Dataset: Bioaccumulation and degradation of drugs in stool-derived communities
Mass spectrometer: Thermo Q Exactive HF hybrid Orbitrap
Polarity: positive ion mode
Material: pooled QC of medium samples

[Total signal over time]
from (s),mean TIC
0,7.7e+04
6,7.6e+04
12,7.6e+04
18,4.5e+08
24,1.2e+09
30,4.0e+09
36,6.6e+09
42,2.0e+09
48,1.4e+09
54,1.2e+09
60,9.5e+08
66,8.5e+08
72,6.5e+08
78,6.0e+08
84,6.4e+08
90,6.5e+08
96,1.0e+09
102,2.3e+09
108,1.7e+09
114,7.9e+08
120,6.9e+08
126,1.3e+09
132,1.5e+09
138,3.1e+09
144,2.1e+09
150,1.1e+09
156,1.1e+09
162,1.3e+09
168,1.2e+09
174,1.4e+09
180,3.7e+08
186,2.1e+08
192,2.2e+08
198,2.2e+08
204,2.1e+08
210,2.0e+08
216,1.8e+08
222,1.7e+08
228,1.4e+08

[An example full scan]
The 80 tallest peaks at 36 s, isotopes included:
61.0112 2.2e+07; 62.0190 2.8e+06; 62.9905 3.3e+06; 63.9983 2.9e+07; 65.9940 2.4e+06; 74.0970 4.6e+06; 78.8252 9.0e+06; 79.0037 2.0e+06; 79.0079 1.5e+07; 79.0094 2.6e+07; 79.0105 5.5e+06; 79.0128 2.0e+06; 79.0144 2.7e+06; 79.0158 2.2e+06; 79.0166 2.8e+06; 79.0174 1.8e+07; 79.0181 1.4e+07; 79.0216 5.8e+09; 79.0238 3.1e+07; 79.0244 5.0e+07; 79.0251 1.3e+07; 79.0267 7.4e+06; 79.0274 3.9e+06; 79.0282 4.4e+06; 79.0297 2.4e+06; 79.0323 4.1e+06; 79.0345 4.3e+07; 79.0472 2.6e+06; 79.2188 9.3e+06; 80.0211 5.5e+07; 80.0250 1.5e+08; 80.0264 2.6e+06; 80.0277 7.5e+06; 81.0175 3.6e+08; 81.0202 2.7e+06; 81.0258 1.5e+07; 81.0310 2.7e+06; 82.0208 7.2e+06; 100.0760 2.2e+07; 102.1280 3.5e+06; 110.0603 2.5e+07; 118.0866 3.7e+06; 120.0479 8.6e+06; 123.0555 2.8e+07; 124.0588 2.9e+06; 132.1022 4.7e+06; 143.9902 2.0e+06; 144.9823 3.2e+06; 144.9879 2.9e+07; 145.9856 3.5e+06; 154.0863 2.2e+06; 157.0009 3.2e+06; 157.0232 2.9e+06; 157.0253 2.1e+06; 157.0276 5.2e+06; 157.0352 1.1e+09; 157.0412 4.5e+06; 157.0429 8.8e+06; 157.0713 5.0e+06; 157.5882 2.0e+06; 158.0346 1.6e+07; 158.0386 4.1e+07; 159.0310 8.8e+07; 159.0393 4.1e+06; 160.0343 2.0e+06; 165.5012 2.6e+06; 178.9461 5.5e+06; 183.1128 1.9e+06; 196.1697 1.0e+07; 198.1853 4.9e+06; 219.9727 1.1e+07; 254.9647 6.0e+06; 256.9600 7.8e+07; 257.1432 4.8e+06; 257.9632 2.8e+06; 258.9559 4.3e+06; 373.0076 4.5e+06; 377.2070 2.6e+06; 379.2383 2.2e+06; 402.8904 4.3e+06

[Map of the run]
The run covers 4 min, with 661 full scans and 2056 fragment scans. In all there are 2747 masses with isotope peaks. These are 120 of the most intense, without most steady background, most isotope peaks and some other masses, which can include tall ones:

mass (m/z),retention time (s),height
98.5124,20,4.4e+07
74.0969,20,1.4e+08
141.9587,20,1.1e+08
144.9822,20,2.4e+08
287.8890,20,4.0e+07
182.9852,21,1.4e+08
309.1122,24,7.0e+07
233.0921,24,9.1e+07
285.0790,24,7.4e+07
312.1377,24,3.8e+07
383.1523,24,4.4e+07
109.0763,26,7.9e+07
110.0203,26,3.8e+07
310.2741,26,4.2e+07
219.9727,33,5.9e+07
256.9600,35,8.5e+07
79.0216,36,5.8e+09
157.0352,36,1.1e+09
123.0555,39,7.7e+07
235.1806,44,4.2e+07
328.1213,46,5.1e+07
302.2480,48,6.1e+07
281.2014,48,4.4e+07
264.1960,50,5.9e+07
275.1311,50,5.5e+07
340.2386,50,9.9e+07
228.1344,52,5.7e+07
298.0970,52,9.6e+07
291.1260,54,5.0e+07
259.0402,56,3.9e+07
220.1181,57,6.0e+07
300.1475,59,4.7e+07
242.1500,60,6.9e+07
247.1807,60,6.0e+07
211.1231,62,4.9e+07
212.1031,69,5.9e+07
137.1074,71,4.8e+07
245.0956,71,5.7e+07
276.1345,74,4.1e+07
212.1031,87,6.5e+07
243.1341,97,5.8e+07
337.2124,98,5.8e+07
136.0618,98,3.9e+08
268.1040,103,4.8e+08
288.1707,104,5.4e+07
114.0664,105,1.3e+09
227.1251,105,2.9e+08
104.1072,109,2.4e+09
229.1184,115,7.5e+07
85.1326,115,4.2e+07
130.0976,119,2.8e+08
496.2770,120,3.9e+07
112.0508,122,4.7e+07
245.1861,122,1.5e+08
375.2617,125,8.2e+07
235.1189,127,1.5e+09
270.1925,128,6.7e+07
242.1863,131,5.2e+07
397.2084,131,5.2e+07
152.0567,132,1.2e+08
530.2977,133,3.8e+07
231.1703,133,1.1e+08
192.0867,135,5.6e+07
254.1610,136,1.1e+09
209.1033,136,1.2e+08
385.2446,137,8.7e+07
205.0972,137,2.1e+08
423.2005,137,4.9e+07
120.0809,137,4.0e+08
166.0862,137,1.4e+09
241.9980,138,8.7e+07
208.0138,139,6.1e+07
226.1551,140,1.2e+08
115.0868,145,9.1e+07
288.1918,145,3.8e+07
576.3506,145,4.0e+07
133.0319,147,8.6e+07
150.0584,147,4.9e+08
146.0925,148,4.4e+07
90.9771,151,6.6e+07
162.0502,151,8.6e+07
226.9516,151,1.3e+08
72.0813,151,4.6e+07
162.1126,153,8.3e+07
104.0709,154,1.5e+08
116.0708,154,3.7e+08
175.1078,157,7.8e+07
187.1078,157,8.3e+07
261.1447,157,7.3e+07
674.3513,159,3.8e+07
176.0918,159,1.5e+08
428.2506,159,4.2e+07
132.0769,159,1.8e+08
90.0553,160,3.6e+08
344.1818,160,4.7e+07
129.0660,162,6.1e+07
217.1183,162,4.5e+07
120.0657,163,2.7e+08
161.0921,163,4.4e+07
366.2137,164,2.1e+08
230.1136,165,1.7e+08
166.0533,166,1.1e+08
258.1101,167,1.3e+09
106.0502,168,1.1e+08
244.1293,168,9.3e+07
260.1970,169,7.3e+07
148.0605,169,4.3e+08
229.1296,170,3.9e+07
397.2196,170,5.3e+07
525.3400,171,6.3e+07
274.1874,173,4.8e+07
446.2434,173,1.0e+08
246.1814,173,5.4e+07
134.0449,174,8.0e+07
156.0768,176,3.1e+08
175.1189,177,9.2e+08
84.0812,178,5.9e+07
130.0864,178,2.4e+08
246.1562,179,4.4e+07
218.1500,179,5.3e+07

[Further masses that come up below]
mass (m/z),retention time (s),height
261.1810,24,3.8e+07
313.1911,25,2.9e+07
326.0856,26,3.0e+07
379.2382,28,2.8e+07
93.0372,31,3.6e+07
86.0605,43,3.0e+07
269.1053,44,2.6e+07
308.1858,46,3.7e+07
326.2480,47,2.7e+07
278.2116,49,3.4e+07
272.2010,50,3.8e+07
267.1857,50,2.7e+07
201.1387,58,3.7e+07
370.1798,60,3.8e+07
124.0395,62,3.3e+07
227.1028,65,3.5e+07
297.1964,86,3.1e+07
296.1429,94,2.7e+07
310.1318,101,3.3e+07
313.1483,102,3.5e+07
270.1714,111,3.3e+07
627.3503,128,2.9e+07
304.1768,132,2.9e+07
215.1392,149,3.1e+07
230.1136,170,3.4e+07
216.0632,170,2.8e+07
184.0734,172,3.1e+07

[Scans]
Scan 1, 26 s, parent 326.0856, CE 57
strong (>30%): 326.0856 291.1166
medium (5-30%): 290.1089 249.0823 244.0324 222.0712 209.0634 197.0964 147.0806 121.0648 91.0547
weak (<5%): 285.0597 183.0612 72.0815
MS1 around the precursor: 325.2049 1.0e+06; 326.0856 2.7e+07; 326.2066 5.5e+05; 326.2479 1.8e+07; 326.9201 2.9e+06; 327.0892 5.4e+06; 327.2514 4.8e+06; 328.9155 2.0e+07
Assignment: Likely Midazolam, Cc1ncc2n1-c1ccc(Cl)cc1C(c1ccccc1F)=NC2 (C18H13ClFN3, [M+H]+). Estimated probability 0.86. Class: Benzodiazepines.
Peaks:
  326.0856 C18H14ClFN3+ precursor
  291.1166 C18H14FN3+•
  290.1089 C18H13FN3+ loss of HCl
  285.0597 C16H11ClFN2+ loss of C2H3N
  249.0823 C16H10FN2+ loss of C2H4ClN
  244.0324 C14H8ClFN+ loss of C4H6N2
  222.0712 C15H9FN+
  209.0634 C14H8FN+•
  183.0612 C13H8F+
  91.0547 C7H7+
Chance of each structure for C18H13ClFN3 [M+H]+:
  Midazolam, Cc1ncc2n1-c1ccc(Cl)cc1C(c1ccccc1F)=NC2 (0.86)
  not listed (0.14)

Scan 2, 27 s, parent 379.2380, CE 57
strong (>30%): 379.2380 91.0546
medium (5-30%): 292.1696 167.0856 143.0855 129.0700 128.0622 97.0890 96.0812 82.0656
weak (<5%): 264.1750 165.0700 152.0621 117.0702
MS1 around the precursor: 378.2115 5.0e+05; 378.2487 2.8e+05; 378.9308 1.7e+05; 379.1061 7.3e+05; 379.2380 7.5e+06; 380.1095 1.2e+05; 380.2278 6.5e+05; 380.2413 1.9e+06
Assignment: Level 2: doxapram | C24H30N2O2 | [M+H]+ | CCN1CC(CCN2CCOCC2)C(c2ccccc2)(c2ccccc2)C1=O. Class: Benzene and substituted derivatives.
Peaks:
  379.2380 C24H31N2O2+ precursor
  292.1696 C20H22NO+ loss of C4H9NO
  264.1750 C19H22N+
  167.0856 C13H11+
  165.0700 C13H9+
  143.0855 C11H11+
  129.0700 C10H9+
  128.0622 C10H8+•
  117.0702 C9H9+
  96.0812 C6H10N+
  91.0546 C7H7+
  82.0656 C5H8N+

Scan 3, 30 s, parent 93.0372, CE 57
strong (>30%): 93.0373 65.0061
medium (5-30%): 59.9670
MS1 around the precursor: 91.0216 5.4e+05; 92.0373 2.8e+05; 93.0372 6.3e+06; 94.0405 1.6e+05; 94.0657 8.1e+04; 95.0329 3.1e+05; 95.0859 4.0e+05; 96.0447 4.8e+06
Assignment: [M+H]+ of C3H8OS; best candidate, uncertain: 1-methylsulfinylethane, CCS(C)=O. Estimated probability 0.51.
Peaks:
  93.0373 C3H9OS+ precursor
  65.0061 CH5OS+ loss of C2H4
Chance of each structure for C3H8OS [M+H]+:
  1-methylsulfinylethane, CCS(C)=O (0.51)
  not listed (0.49)

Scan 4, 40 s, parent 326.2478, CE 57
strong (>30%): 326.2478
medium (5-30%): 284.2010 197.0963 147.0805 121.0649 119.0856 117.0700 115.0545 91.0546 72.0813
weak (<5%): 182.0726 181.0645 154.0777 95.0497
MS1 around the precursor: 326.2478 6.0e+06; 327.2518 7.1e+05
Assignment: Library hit: tolterodine; C22H31NO; [M+H]+; Cc1ccc(O)c(C(CCN(C(C)C)C(C)C)c2ccccc2)c1. (Benzenoids / Benzene and substituted derivatives).
Peaks:
  326.2478 C22H32NO+ precursor
  284.2010 C19H26NO+ loss of C3H6
  197.0963 C14H13O+ (piece *C(c1ccccc1)c1cc(C)ccc1O)
  182.0726 C13H10O+•
  154.0777 C12H10+•
  147.0805 C10H11O+
  121.0649 C8H9O+
  119.0856 C9H11+
  117.0700 C9H9+
  115.0545 C9H7+
  91.0546 C7H7+ benzyl/tropylium
  72.0813 C4H10N+

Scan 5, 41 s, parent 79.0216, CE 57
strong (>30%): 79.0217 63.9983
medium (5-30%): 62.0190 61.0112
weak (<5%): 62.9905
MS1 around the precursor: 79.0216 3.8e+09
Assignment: C2H6OS, seen as [M+H]+; assigned to Dimethyl sulfoxide, C[S+](C)[O-]. Estimated probability 0.90.
Peaks:
  79.0217 C2H7OS+ precursor
  62.9905 CH3OS+ loss of CH4
  61.0112 C2H5S+ loss of H2O
Chance of each structure for C2H6OS [M+H]+:
  Dimethyl sulfoxide, C[S+](C)[O-] (0.90)
  not listed (0.10)

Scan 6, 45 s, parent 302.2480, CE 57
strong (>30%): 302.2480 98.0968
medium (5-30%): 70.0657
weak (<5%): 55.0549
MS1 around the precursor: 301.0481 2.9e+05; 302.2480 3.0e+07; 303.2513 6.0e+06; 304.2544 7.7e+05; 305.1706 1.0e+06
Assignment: C20H31NO, [M+H]+, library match (level 2). SMILES C1CCCC(C(O)(CCN2CCCCC2)c2ccccc2)C1. Compound class: Organic nitrogen compounds / Organonitrogen compounds.
Peaks:
  302.2480 C20H32NO+ precursor
  98.0968 C6H12N+ (piece *CN1CCCCC1)
  70.0657 C4H8N+
  55.0549 C4H7+

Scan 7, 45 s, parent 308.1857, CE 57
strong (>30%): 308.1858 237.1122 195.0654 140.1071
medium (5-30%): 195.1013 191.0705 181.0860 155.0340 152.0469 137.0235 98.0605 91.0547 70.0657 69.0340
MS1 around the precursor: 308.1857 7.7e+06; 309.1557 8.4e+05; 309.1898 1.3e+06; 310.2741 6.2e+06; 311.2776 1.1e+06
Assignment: Putatively Buflomedil (C17H25NO4, [M+H]+): c1(OC)cc(OC)c(C(=O)CCCN2CCCC2)c(OC)c1 Stereochemistry is not determined. Class: Organic oxygen compounds / Organooxygen compounds.
Peaks:
  308.1858 C17H26NO4+ precursor
  237.1122 C13H17O4+ (piece *CCCC(=O)c1c(OC)cc(OC)cc1OC)
  195.1013 C11H15O3+
  195.0654 C10H11O4+ (piece *C(=O)c1c(OC)cc(OC)cc1OC)
  191.0705 C11H11O3+
  181.0860 C10H13O3+
  155.0340 C7H7O4+
  152.0469 C8H8O3+•
  140.1071 C8H14NO+ (piece *C(=O)CCCN1CCCC1)
  137.0235 C7H5O3+
  98.0605 C5H8NO+
  91.0547 C7H7+
  70.0657 C4H8N+ pyrrolinium (proline/pyrrolidine immonium)
  69.0340 C4H5O+

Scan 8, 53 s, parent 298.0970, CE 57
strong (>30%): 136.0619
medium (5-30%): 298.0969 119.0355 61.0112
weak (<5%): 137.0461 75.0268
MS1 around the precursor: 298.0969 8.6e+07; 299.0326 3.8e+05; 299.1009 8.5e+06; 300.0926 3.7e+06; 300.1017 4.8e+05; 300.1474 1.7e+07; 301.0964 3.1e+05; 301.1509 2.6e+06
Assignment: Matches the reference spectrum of 5'-methylthioadenosine. Formula C11H15N5O3S, ion [M+H]+, structure n1(C2OC(CSC)C(O)C2O)cnc2c(N)ncnc21. Belongs to Nucleosides, nucleotides, and analogues / 5-deoxyribonucleosides.
Peaks:
  298.0969 C11H16N5O3S+ precursor
  137.0461 C5H5N4O+
  136.0619 C5H6N5+ protonated adenine
  119.0355 C5H3N4+
  75.0268 C3H7S+
  61.0112 C2H5S+

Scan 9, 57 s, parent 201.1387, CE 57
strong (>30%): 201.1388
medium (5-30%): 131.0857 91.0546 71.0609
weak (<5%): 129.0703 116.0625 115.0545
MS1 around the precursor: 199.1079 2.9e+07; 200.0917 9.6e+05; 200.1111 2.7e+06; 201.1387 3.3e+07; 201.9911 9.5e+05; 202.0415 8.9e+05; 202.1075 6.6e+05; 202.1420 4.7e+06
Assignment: [M+H]+ of tetrahydrozoline (C13H16N2); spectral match. c1ccc2c(c1)CCCC2C1=NCCN1. Belongs to Benzenoids / Tetralins.
Peaks:
  201.1388 C13H17N2+ precursor
  131.0857 C10H11+ (piece *C1CCCc2ccccc21)
  129.0703 C10H9+ loss of C3H8N2
  116.0625 C9H8+•
  115.0545 C9H7+ loss of C4H10N2
  91.0546 C7H7+ benzyl/tropylium
  71.0609 C3H7N2+

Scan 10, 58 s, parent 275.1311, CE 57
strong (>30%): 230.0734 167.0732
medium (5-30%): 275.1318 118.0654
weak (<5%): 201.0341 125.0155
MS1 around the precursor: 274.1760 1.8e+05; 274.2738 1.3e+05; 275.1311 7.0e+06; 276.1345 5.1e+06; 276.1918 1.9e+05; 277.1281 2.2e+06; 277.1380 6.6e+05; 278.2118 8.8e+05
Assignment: chlorpheniramine, C16H19ClN2, [M+H]+, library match (level 2). SMILES CN(C)CCC(c1ccc(Cl)cc1)c1ccccn1. (Pyridines and derivatives).
Peaks:
  275.1318 C16H20ClN2+ precursor
  230.0734 C14H13ClN+ loss of C2H7N
  167.0732 C12H9N+•
  125.0155 C7H6Cl+ chlorobenzyl
  118.0654 C8H8N+

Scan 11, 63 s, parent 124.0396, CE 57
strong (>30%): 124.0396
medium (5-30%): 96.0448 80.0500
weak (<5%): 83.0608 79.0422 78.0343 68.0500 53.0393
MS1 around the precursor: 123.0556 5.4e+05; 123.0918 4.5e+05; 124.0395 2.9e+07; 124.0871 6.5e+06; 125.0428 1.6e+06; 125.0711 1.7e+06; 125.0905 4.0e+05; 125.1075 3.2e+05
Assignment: [M+H]+ of nicotinic acid (C6H5NO2); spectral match. O=C(O)c1cccnc1 Could also be Isonicotinic acid (O=C(O)c1ccncc1). Class: Pyridines and derivatives.
Peaks:
  124.0396 C6H6NO2+ precursor
  96.0448 C5H6NO+ loss of CO
  80.0500 C5H6N+ loss of CO2
  78.0343 C5H4N+ loss of CH2O2
  68.0500 C4H6N+ loss of C2O2
  53.0393 C4H5+ loss of C2HNO2

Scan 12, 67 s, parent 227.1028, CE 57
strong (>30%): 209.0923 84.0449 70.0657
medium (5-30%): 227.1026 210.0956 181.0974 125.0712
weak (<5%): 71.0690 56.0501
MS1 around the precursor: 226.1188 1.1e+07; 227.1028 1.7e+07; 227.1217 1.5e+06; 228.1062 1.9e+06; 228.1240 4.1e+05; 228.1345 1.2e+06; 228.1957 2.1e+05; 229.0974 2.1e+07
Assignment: [M+H]+ of C10H14N2O4; a weak lead is Cyclo(Pro-Glu), O=C(O)CCC1NC(=O)C2CCCN2C1=O or something close to it. Estimated probability 0.64. Class: Carboxylic acids and derivatives.
Peaks:
  227.1026 C10H15N2O4+ precursor
  209.0923 C10H13N2O3+ loss of H2O
  181.0974 C9H13N2O2+ loss of CH2O2
  125.0712 C6H9N2O+
  84.0449 C4H6NO+
  70.0657 C4H8N+

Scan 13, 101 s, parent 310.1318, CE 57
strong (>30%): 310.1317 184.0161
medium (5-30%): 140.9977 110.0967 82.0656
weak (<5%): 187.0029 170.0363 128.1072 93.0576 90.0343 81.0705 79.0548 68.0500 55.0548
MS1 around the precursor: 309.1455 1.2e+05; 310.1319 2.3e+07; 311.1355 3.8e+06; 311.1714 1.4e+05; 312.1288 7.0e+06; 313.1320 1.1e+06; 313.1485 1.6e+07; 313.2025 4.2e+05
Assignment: C15H20ClN3O2, seen as [M+H]+. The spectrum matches Zacopride, COc1cc(N)c(Cl)cc1C(=O)NC1CN2CCC1CC2 (MSI level 2).
Peaks:
  310.1317 C15H21ClN3O2+ precursor
  184.0161 C8H7ClNO2+ (piece *C(=O)c1cc(Cl)c(N)cc1OC)
  140.9977 C6H4ClNO+•
  128.1072 C7H14NO+
  110.0967 C7H12N+ (piece *C1CN2CCC1CC2)
  90.0343 C6H4N+
  82.0656 C5H8N+
  81.0705 C6H9+
  79.0548 C6H7+
  68.0500 C4H6N+
  55.0548 C4H7+

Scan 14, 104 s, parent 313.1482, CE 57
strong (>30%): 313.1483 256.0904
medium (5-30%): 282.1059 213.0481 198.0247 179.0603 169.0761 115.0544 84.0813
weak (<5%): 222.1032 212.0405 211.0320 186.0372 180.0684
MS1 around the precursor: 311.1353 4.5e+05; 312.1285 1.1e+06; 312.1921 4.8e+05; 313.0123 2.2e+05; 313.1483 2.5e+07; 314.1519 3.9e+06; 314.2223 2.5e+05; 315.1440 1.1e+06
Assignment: [M+H]+ of olanzapine (C17H20N4S); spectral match. Cc1cc2c(s1)Nc1ccccc1N=C2N1CCN(C)CC1 Could also be Cc1cc2c(s1)=Nc1ccccc1NC=2N1CCN(C)CC1. Belongs to Organoheterocyclic compounds > Benzodiazepines.
Peaks:
  313.1483 C17H21N4S+ precursor
  282.1059 C16H16N3S+ loss of CH5N
  256.0904 C14H14N3S+ loss of C3H7N
  222.1032 C14H12N3+ loss of C3H9NS
  213.0481 C12H9N2S+
  198.0247 C11H6N2S+•
  186.0372 C11H8NS+
  179.0603 C12H7N2+
  169.0761 C11H9N2+
  84.0813 C5H10N+

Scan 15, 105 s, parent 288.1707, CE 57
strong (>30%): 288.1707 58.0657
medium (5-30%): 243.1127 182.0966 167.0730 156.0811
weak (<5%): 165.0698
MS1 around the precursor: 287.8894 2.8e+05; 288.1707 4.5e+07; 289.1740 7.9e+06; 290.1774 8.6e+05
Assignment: [M+H]+, C16H21N3O2, CN(C)CCc1c[nH]c2ccc(CC3COC(=O)N3)cc12, Zolmitriptan [level 2]. Belongs to Organoheterocyclic compounds / Indoles and derivatives.
Peaks:
  288.1707 C16H22N3O2+ precursor
  243.1127 C14H15N2O2+ loss of C2H7N
  182.0966 C13H12N+
  165.0698 C13H9+
  156.0811 C11H10N+
  58.0657 C3H8N+ dimethyliminium

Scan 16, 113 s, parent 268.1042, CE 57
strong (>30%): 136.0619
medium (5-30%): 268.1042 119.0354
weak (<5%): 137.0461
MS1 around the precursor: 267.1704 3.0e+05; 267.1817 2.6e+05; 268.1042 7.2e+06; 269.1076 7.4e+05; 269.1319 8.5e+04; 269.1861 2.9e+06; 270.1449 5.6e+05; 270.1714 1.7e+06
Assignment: Putatively Adenosine (C10H13N5O4, [M+H]+): OC1C(CO)OC(n2cnc3c(N)ncnc32)C1O. Belongs to Purine nucleosides.
Peaks:
  268.1042 C10H14N5O4+ precursor
  137.0461 C5H5N4O+
  136.0619 C5H6N5+ protonated adenine
  119.0354 C5H3N4+

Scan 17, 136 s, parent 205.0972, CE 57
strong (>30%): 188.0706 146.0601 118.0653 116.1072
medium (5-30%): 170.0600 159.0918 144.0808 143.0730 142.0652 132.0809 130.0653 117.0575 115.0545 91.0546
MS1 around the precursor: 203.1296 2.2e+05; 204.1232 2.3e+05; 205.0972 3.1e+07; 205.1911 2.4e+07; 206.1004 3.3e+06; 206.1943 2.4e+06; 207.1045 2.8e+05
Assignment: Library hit: Tryptophan; C11H12N2O2; [M+H]+; [nH]1cc(CC(N)C(=O)O)c2ccccc12. (Organoheterocyclic compounds / Indoles and derivatives).
Peaks:
  188.0706 C11H10NO2+ loss of NH3
  170.0600 C11H8NO+ loss of H2O + NH3
  159.0918 C10H11N2+ tryptophan immonium
  146.0601 C9H8NO+ loss of C2H5NO
  144.0808 C10H10N+ loss of CH3NO2
  143.0730 C10H9N+•
  142.0652 C10H8N+ loss of CH5NO2
  132.0809 C9H10N+ (piece *Cc1c[nH]c2ccccc12)
  130.0653 C9H8N+ indolylmethyl (quinolinium)
  118.0653 C8H8N+ (piece *c1c[nH]c2ccccc12)
  117.0575 C8H7N+•
  115.0545 C9H7+ loss of C2H6N2O2
  91.0546 C7H7+

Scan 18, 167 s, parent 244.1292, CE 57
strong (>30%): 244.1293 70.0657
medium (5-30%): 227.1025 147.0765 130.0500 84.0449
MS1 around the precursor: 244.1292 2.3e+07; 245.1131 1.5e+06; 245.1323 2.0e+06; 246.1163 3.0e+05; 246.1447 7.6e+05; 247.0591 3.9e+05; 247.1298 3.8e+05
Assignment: [M+H]+ of C10H17N3O4; probably Pro-Gln, NC(=O)CCC(NC(=O)C1CCCN1)C(=O)O or a near isomer. Estimated probability 0.83. Class: Carboxylic acids and derivatives.
Peaks:
  244.1293 C10H18N3O4+ precursor
  227.1025 C10H15N2O4+ loss of NH3
  147.0765 C5H11N2O3+ loss of C5H7NO
  130.0500 C5H8NO3+
  84.0449 C4H6NO+
  70.0657 C4H8N+

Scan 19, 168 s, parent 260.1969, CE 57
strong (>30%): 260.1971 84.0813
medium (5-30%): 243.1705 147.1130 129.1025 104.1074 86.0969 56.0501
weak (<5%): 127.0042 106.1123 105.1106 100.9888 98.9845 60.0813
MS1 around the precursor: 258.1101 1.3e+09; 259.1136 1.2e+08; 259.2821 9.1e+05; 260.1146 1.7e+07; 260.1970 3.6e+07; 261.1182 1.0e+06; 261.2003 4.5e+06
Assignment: C12H25N3O3, [M+H]+: H-Lys-Leu-OH or an isomer (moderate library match). N(C(=O)C(N)CCCCN)C(CC(C)C)C(=O)O. (Organic acids and derivatives > Carboxylic acids and derivatives).
Peaks:
  260.1971 C12H26N3O3+ precursor
  243.1705 C12H23N2O3+ loss of NH3
  147.1130 C6H15N2O2+
  129.1025 C6H13N2O+
  86.0969 C5H12N+
  84.0813 C5H10N+
  56.0501 C3H6N+

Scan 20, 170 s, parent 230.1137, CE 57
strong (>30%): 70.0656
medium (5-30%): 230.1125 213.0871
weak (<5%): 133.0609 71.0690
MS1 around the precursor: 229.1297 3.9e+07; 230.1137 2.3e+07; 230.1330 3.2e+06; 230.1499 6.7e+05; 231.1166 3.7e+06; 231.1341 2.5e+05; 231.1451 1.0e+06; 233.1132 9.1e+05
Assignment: [M+H]+ of C9H15N3O4; a weak lead is prolylasparagine, NC(=O)CC(NC(=O)C1CCCN1)C(=O)O or something close to it. Estimated probability 0.69. Class: Peptidomimetics.
Peaks:
  230.1125 C9H16N3O4+ precursor
  213.0871 C9H13N2O4+ loss of NH3
  133.0609 C4H9N2O3+ loss of C5H7NO
  70.0656 C4H8N+

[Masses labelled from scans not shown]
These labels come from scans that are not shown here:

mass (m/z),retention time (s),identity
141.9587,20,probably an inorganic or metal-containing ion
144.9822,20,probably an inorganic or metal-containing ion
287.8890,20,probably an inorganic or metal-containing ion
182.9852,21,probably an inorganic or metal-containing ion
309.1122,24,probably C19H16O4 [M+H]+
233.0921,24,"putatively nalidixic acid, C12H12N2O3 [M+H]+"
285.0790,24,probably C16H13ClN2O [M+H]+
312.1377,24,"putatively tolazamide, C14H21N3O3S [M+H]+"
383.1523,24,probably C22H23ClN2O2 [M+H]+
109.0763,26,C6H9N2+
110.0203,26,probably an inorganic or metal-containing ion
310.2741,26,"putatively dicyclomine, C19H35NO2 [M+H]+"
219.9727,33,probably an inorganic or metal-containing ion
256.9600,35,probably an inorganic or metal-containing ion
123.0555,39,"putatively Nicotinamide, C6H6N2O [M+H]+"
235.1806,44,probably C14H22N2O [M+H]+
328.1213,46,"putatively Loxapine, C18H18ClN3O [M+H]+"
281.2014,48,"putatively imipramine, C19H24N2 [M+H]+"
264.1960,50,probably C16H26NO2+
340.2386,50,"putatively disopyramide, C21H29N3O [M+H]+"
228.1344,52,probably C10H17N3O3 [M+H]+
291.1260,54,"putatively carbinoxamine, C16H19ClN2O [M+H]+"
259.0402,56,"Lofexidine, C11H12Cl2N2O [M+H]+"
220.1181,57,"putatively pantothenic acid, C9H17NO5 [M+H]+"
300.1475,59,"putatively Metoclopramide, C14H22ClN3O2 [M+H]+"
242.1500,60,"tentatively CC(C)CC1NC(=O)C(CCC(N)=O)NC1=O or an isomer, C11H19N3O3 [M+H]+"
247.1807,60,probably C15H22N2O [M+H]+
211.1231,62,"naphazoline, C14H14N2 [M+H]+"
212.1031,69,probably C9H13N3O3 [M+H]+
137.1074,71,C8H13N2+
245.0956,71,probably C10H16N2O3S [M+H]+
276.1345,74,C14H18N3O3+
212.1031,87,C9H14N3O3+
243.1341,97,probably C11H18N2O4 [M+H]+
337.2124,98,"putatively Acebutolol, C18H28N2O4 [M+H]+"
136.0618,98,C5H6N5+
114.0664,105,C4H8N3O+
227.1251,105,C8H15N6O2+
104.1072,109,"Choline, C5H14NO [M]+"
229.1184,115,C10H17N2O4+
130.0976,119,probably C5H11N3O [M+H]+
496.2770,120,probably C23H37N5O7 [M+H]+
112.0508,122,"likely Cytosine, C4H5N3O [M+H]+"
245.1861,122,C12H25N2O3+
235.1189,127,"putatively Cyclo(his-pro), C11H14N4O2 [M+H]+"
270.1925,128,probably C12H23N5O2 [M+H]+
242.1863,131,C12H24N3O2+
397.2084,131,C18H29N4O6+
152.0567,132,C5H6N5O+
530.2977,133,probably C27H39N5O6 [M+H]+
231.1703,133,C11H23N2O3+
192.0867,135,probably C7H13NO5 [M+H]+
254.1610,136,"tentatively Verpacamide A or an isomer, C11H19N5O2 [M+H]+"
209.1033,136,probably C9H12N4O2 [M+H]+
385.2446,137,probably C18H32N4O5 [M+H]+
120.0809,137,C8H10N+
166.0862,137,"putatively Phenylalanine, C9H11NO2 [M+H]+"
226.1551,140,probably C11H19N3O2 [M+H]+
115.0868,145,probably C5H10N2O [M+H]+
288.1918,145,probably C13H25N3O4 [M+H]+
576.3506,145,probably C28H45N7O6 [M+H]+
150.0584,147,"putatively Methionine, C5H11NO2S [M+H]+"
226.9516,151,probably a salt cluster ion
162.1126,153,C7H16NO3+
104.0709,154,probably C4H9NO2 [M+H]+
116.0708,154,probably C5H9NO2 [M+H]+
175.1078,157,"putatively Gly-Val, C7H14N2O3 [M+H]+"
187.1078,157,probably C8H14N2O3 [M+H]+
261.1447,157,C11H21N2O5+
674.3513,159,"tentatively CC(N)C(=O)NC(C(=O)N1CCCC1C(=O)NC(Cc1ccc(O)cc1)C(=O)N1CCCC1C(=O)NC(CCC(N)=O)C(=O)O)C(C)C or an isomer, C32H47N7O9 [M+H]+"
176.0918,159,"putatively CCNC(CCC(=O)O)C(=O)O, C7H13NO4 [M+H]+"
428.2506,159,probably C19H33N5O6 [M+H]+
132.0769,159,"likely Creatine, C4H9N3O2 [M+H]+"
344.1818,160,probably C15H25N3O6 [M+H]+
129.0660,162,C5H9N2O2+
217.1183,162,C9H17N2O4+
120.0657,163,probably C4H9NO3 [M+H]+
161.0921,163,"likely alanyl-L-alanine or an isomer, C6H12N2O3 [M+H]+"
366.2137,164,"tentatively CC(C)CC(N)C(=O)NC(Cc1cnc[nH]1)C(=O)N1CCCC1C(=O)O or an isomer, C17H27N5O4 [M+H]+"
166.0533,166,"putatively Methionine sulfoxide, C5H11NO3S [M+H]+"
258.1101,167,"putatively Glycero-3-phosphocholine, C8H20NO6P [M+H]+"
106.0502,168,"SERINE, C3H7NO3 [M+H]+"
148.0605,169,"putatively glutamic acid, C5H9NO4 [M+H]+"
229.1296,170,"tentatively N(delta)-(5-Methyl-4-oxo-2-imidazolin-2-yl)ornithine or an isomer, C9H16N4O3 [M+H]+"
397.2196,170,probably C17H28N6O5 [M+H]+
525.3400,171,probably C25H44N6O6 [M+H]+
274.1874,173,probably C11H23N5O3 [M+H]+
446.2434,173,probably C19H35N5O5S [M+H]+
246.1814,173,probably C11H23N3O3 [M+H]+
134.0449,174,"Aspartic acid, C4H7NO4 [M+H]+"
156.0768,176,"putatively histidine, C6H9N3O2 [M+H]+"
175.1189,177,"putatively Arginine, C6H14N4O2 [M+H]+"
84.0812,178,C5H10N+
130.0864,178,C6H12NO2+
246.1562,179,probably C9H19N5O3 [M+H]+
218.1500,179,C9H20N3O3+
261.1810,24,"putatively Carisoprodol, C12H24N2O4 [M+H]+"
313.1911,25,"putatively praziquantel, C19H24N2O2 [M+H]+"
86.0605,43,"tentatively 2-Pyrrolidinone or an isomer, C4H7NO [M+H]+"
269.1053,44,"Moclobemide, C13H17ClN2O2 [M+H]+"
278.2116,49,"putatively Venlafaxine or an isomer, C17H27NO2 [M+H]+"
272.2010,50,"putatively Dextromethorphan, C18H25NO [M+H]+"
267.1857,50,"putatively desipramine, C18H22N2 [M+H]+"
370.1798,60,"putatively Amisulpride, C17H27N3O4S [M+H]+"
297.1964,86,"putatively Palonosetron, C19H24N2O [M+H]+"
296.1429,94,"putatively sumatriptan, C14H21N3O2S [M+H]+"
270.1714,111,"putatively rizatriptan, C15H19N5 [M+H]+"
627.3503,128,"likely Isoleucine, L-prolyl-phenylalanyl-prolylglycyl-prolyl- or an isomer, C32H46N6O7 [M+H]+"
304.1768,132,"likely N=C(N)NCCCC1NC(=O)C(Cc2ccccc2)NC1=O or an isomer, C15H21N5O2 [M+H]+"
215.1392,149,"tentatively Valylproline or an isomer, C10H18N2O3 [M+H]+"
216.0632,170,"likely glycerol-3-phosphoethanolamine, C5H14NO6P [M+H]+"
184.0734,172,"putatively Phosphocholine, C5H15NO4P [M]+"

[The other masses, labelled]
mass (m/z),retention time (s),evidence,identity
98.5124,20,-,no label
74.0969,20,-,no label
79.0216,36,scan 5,"Dimethyl sulfoxide, C2H6OS [M+H]+, usually a lab contaminant"
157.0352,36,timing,"probably [2M+H]+ of the molecule that gives 79.0216 (Dimethyl sulfoxide), usually a lab contaminant"
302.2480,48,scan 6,"putatively OC(CCN1CCCCC1)(c1ccccc1)C1CCCCC1, C20H31NO [M+H]+"
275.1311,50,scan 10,"putatively chlorpheniramine, C16H19ClN2 [M+H]+"
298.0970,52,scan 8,"putatively 5'-methylthioadenosine, C11H15N5O3S [M+H]+"
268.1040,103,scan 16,"putatively Adenosine, C10H13N5O4 [M+H]+"
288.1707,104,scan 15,"putatively Zolmitriptan, C16H21N3O2 [M+H]+"
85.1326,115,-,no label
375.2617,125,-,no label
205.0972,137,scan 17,"putatively Tryptophan, C11H12N2O2 [M+H]+"
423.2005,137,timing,probably [M+K]+ of the molecule that gives 385.2446 (C18H32N4O5)
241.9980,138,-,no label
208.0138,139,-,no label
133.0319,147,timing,probably [M+H-NH3]+ of the molecule that gives 150.0584 (putatively Methionine)
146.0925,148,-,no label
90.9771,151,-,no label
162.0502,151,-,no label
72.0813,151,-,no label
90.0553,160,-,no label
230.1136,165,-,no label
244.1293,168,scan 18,"likely Pro-Gln or an isomer, C10H17N3O4 [M+H]+"
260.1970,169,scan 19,"tentatively H-Lys-Leu-OH or an isomer, C12H25N3O3 [M+H]+"
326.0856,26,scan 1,"likely Midazolam, C18H13ClFN3 [M+H]+"
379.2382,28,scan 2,"putatively doxapram, C24H30N2O2 [M+H]+"
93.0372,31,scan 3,"tentatively 1-methylsulfinylethane, C3H8OS [M+H]+"
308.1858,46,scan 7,"putatively Buflomedil, C17H25NO4 [M+H]+"
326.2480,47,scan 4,"putatively tolterodine, C22H31NO [M+H]+"
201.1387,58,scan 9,"putatively tetrahydrozoline, C13H16N2 [M+H]+"
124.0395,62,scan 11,"putatively nicotinic acid or an isomer, C6H5NO2 [M+H]+"
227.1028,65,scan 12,"tentatively Cyclo(Pro-Glu) or an isomer, C10H14N2O4 [M+H]+"
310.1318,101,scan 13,"putatively Zacopride, C15H20ClN3O2 [M+H]+"
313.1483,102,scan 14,"putatively olanzapine or an isomer, C17H20N4S [M+H]+"
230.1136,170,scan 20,"tentatively prolylasparagine or an isomer, C9H15N3O4 [M+H]+"

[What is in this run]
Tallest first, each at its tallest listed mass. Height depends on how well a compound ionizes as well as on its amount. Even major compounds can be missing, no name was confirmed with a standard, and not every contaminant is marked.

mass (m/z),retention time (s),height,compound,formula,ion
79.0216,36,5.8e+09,"Dimethyl sulfoxide, usually a lab contaminant",C2H6OS,[M+H]+
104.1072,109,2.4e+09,Choline,C5H14NO,[M]+
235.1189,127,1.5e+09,putatively Cyclo(his-pro),C11H14N4O2,[M+H]+
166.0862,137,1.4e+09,putatively Phenylalanine,C9H11NO2,[M+H]+
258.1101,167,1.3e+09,putatively Glycero-3-phosphocholine,C8H20NO6P,[M+H]+
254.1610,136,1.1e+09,tentatively Verpacamide A or an isomer,C11H19N5O2,[M+H]+
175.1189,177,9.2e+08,putatively Arginine,C6H14N4O2,[M+H]+
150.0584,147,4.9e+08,putatively Methionine,C5H11NO2S,[M+H]+
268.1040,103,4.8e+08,putatively Adenosine,C10H13N5O4,[M+H]+
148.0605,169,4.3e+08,putatively glutamic acid,C5H9NO4,[M+H]+
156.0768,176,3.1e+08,putatively histidine,C6H9N3O2,[M+H]+
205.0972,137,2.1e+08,putatively Tryptophan,C11H12N2O2,[M+H]+
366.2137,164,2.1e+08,tentatively CC(C)CC(N)C(=O)NC(Cc1cnc[nH]1)C(=O)N1CCCC1C(=O)O or an isomer,C17H27N5O4,[M+H]+
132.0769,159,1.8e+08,likely Creatine,C4H9N3O2,[M+H]+
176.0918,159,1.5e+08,putatively CCNC(CCC(=O)O)C(=O)O,C7H13NO4,[M+H]+
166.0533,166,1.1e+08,putatively Methionine sulfoxide,C5H11NO3S,[M+H]+
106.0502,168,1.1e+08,SERINE,C3H7NO3,[M+H]+
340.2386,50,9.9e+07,putatively disopyramide,C21H29N3O,[M+H]+
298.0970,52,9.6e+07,putatively 5'-methylthioadenosine,C11H15N5O3S,[M+H]+
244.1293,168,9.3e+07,likely Pro-Gln or an isomer,C10H17N3O4,[M+H]+
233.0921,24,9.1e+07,putatively nalidixic acid,C12H12N2O3,[M+H]+
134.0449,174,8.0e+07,Aspartic acid,C4H7NO4,[M+H]+
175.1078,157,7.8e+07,putatively Gly-Val,C7H14N2O3,[M+H]+
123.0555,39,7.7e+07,putatively Nicotinamide,C6H6N2O,[M+H]+
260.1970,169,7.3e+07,tentatively H-Lys-Leu-OH or an isomer,C12H25N3O3,[M+H]+
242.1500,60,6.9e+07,tentatively CC(C)CC1NC(=O)C(CCC(N)=O)NC1=O or an isomer,C11H19N3O3,[M+H]+
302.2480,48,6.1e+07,putatively OC(CCN1CCCCC1)(c1ccccc1)C1CCCCC1,C20H31NO,[M+H]+
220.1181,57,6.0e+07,putatively pantothenic acid,C9H17NO5,[M+H]+
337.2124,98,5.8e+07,putatively Acebutolol,C18H28N2O4,[M+H]+
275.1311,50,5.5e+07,putatively chlorpheniramine,C16H19ClN2,[M+H]+
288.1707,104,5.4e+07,putatively Zolmitriptan,C16H21N3O2,[M+H]+
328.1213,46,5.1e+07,putatively Loxapine,C18H18ClN3O,[M+H]+
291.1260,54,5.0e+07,putatively carbinoxamine,C16H19ClN2O,[M+H]+
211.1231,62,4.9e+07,naphazoline,C14H14N2,[M+H]+
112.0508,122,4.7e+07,likely Cytosine,C4H5N3O,[M+H]+
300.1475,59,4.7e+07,putatively Metoclopramide,C14H22ClN3O2,[M+H]+
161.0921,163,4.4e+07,likely alanyl-L-alanine or an isomer,C6H12N2O3,[M+H]+
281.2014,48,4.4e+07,putatively imipramine,C19H24N2,[M+H]+
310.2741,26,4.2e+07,putatively dicyclomine,C19H35NO2,[M+H]+
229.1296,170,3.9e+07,tentatively N(delta)-(5-Methyl-4-oxo-2-imidazolin-2-yl)ornithine or an isomer,C9H16N4O3,[M+H]+
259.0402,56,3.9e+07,Lofexidine,C11H12Cl2N2O,[M+H]+
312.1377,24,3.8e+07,putatively tolazamide,C14H21N3O3S,[M+H]+
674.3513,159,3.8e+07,tentatively CC(N)C(=O)NC(C(=O)N1CCCC1C(=O)NC(Cc1ccc(O)cc1)C(=O)N1CCCC1C(=O)NC(CCC(N)=O)C(=O)O)C(C)C or an isomer,C32H47N7O9,[M+H]+
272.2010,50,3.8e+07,putatively Dextromethorphan,C18H25NO,[M+H]+
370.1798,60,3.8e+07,putatively Amisulpride,C17H27N3O4S,[M+H]+
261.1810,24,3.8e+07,putatively Carisoprodol,C12H24N2O4,[M+H]+
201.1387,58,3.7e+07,putatively tetrahydrozoline,C13H16N2,[M+H]+
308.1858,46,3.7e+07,putatively Buflomedil,C17H25NO4,[M+H]+
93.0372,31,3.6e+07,tentatively 1-methylsulfinylethane,C3H8OS,[M+H]+
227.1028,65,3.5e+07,tentatively Cyclo(Pro-Glu) or an isomer,C10H14N2O4,[M+H]+
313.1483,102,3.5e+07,putatively olanzapine or an isomer,C17H20N4S,[M+H]+
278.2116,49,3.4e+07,putatively Venlafaxine or an isomer,C17H27NO2,[M+H]+
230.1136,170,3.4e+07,tentatively prolylasparagine or an isomer,C9H15N3O4,[M+H]+
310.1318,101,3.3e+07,putatively Zacopride,C15H20ClN3O2,[M+H]+
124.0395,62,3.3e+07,putatively nicotinic acid or an isomer,C6H5NO2,[M+H]+
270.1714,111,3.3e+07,putatively rizatriptan,C15H19N5,[M+H]+
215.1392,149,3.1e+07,tentatively Valylproline or an isomer,C10H18N2O3,[M+H]+
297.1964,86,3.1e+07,putatively Palonosetron,C19H24N2O,[M+H]+
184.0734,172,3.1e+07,putatively Phosphocholine,C5H15NO4P,[M]+
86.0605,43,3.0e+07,tentatively 2-Pyrrolidinone or an isomer,C4H7NO,[M+H]+
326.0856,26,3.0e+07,likely Midazolam,C18H13ClFN3,[M+H]+
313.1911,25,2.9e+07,putatively praziquantel,C19H24N2O2,[M+H]+
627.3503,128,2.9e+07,"likely Isoleucine, L-prolyl-phenylalanyl-prolylglycyl-prolyl- or an isomer",C32H46N6O7,[M+H]+
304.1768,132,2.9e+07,likely N=C(N)NCCCC1NC(=O)C(Cc2ccccc2)NC1=O or an isomer,C15H21N5O2,[M+H]+
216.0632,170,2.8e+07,likely glycerol-3-phosphoethanolamine,C5H14NO6P,[M+H]+
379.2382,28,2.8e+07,putatively doxapram,C24H30N2O2,[M+H]+
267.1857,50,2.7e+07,putatively desipramine,C18H22N2,[M+H]+
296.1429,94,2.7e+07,putatively sumatriptan,C14H21N3O2S,[M+H]+
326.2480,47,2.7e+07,putatively tolterodine,C22H31NO,[M+H]+
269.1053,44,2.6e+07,Moclobemide,C13H17ClN2O2,[M+H]+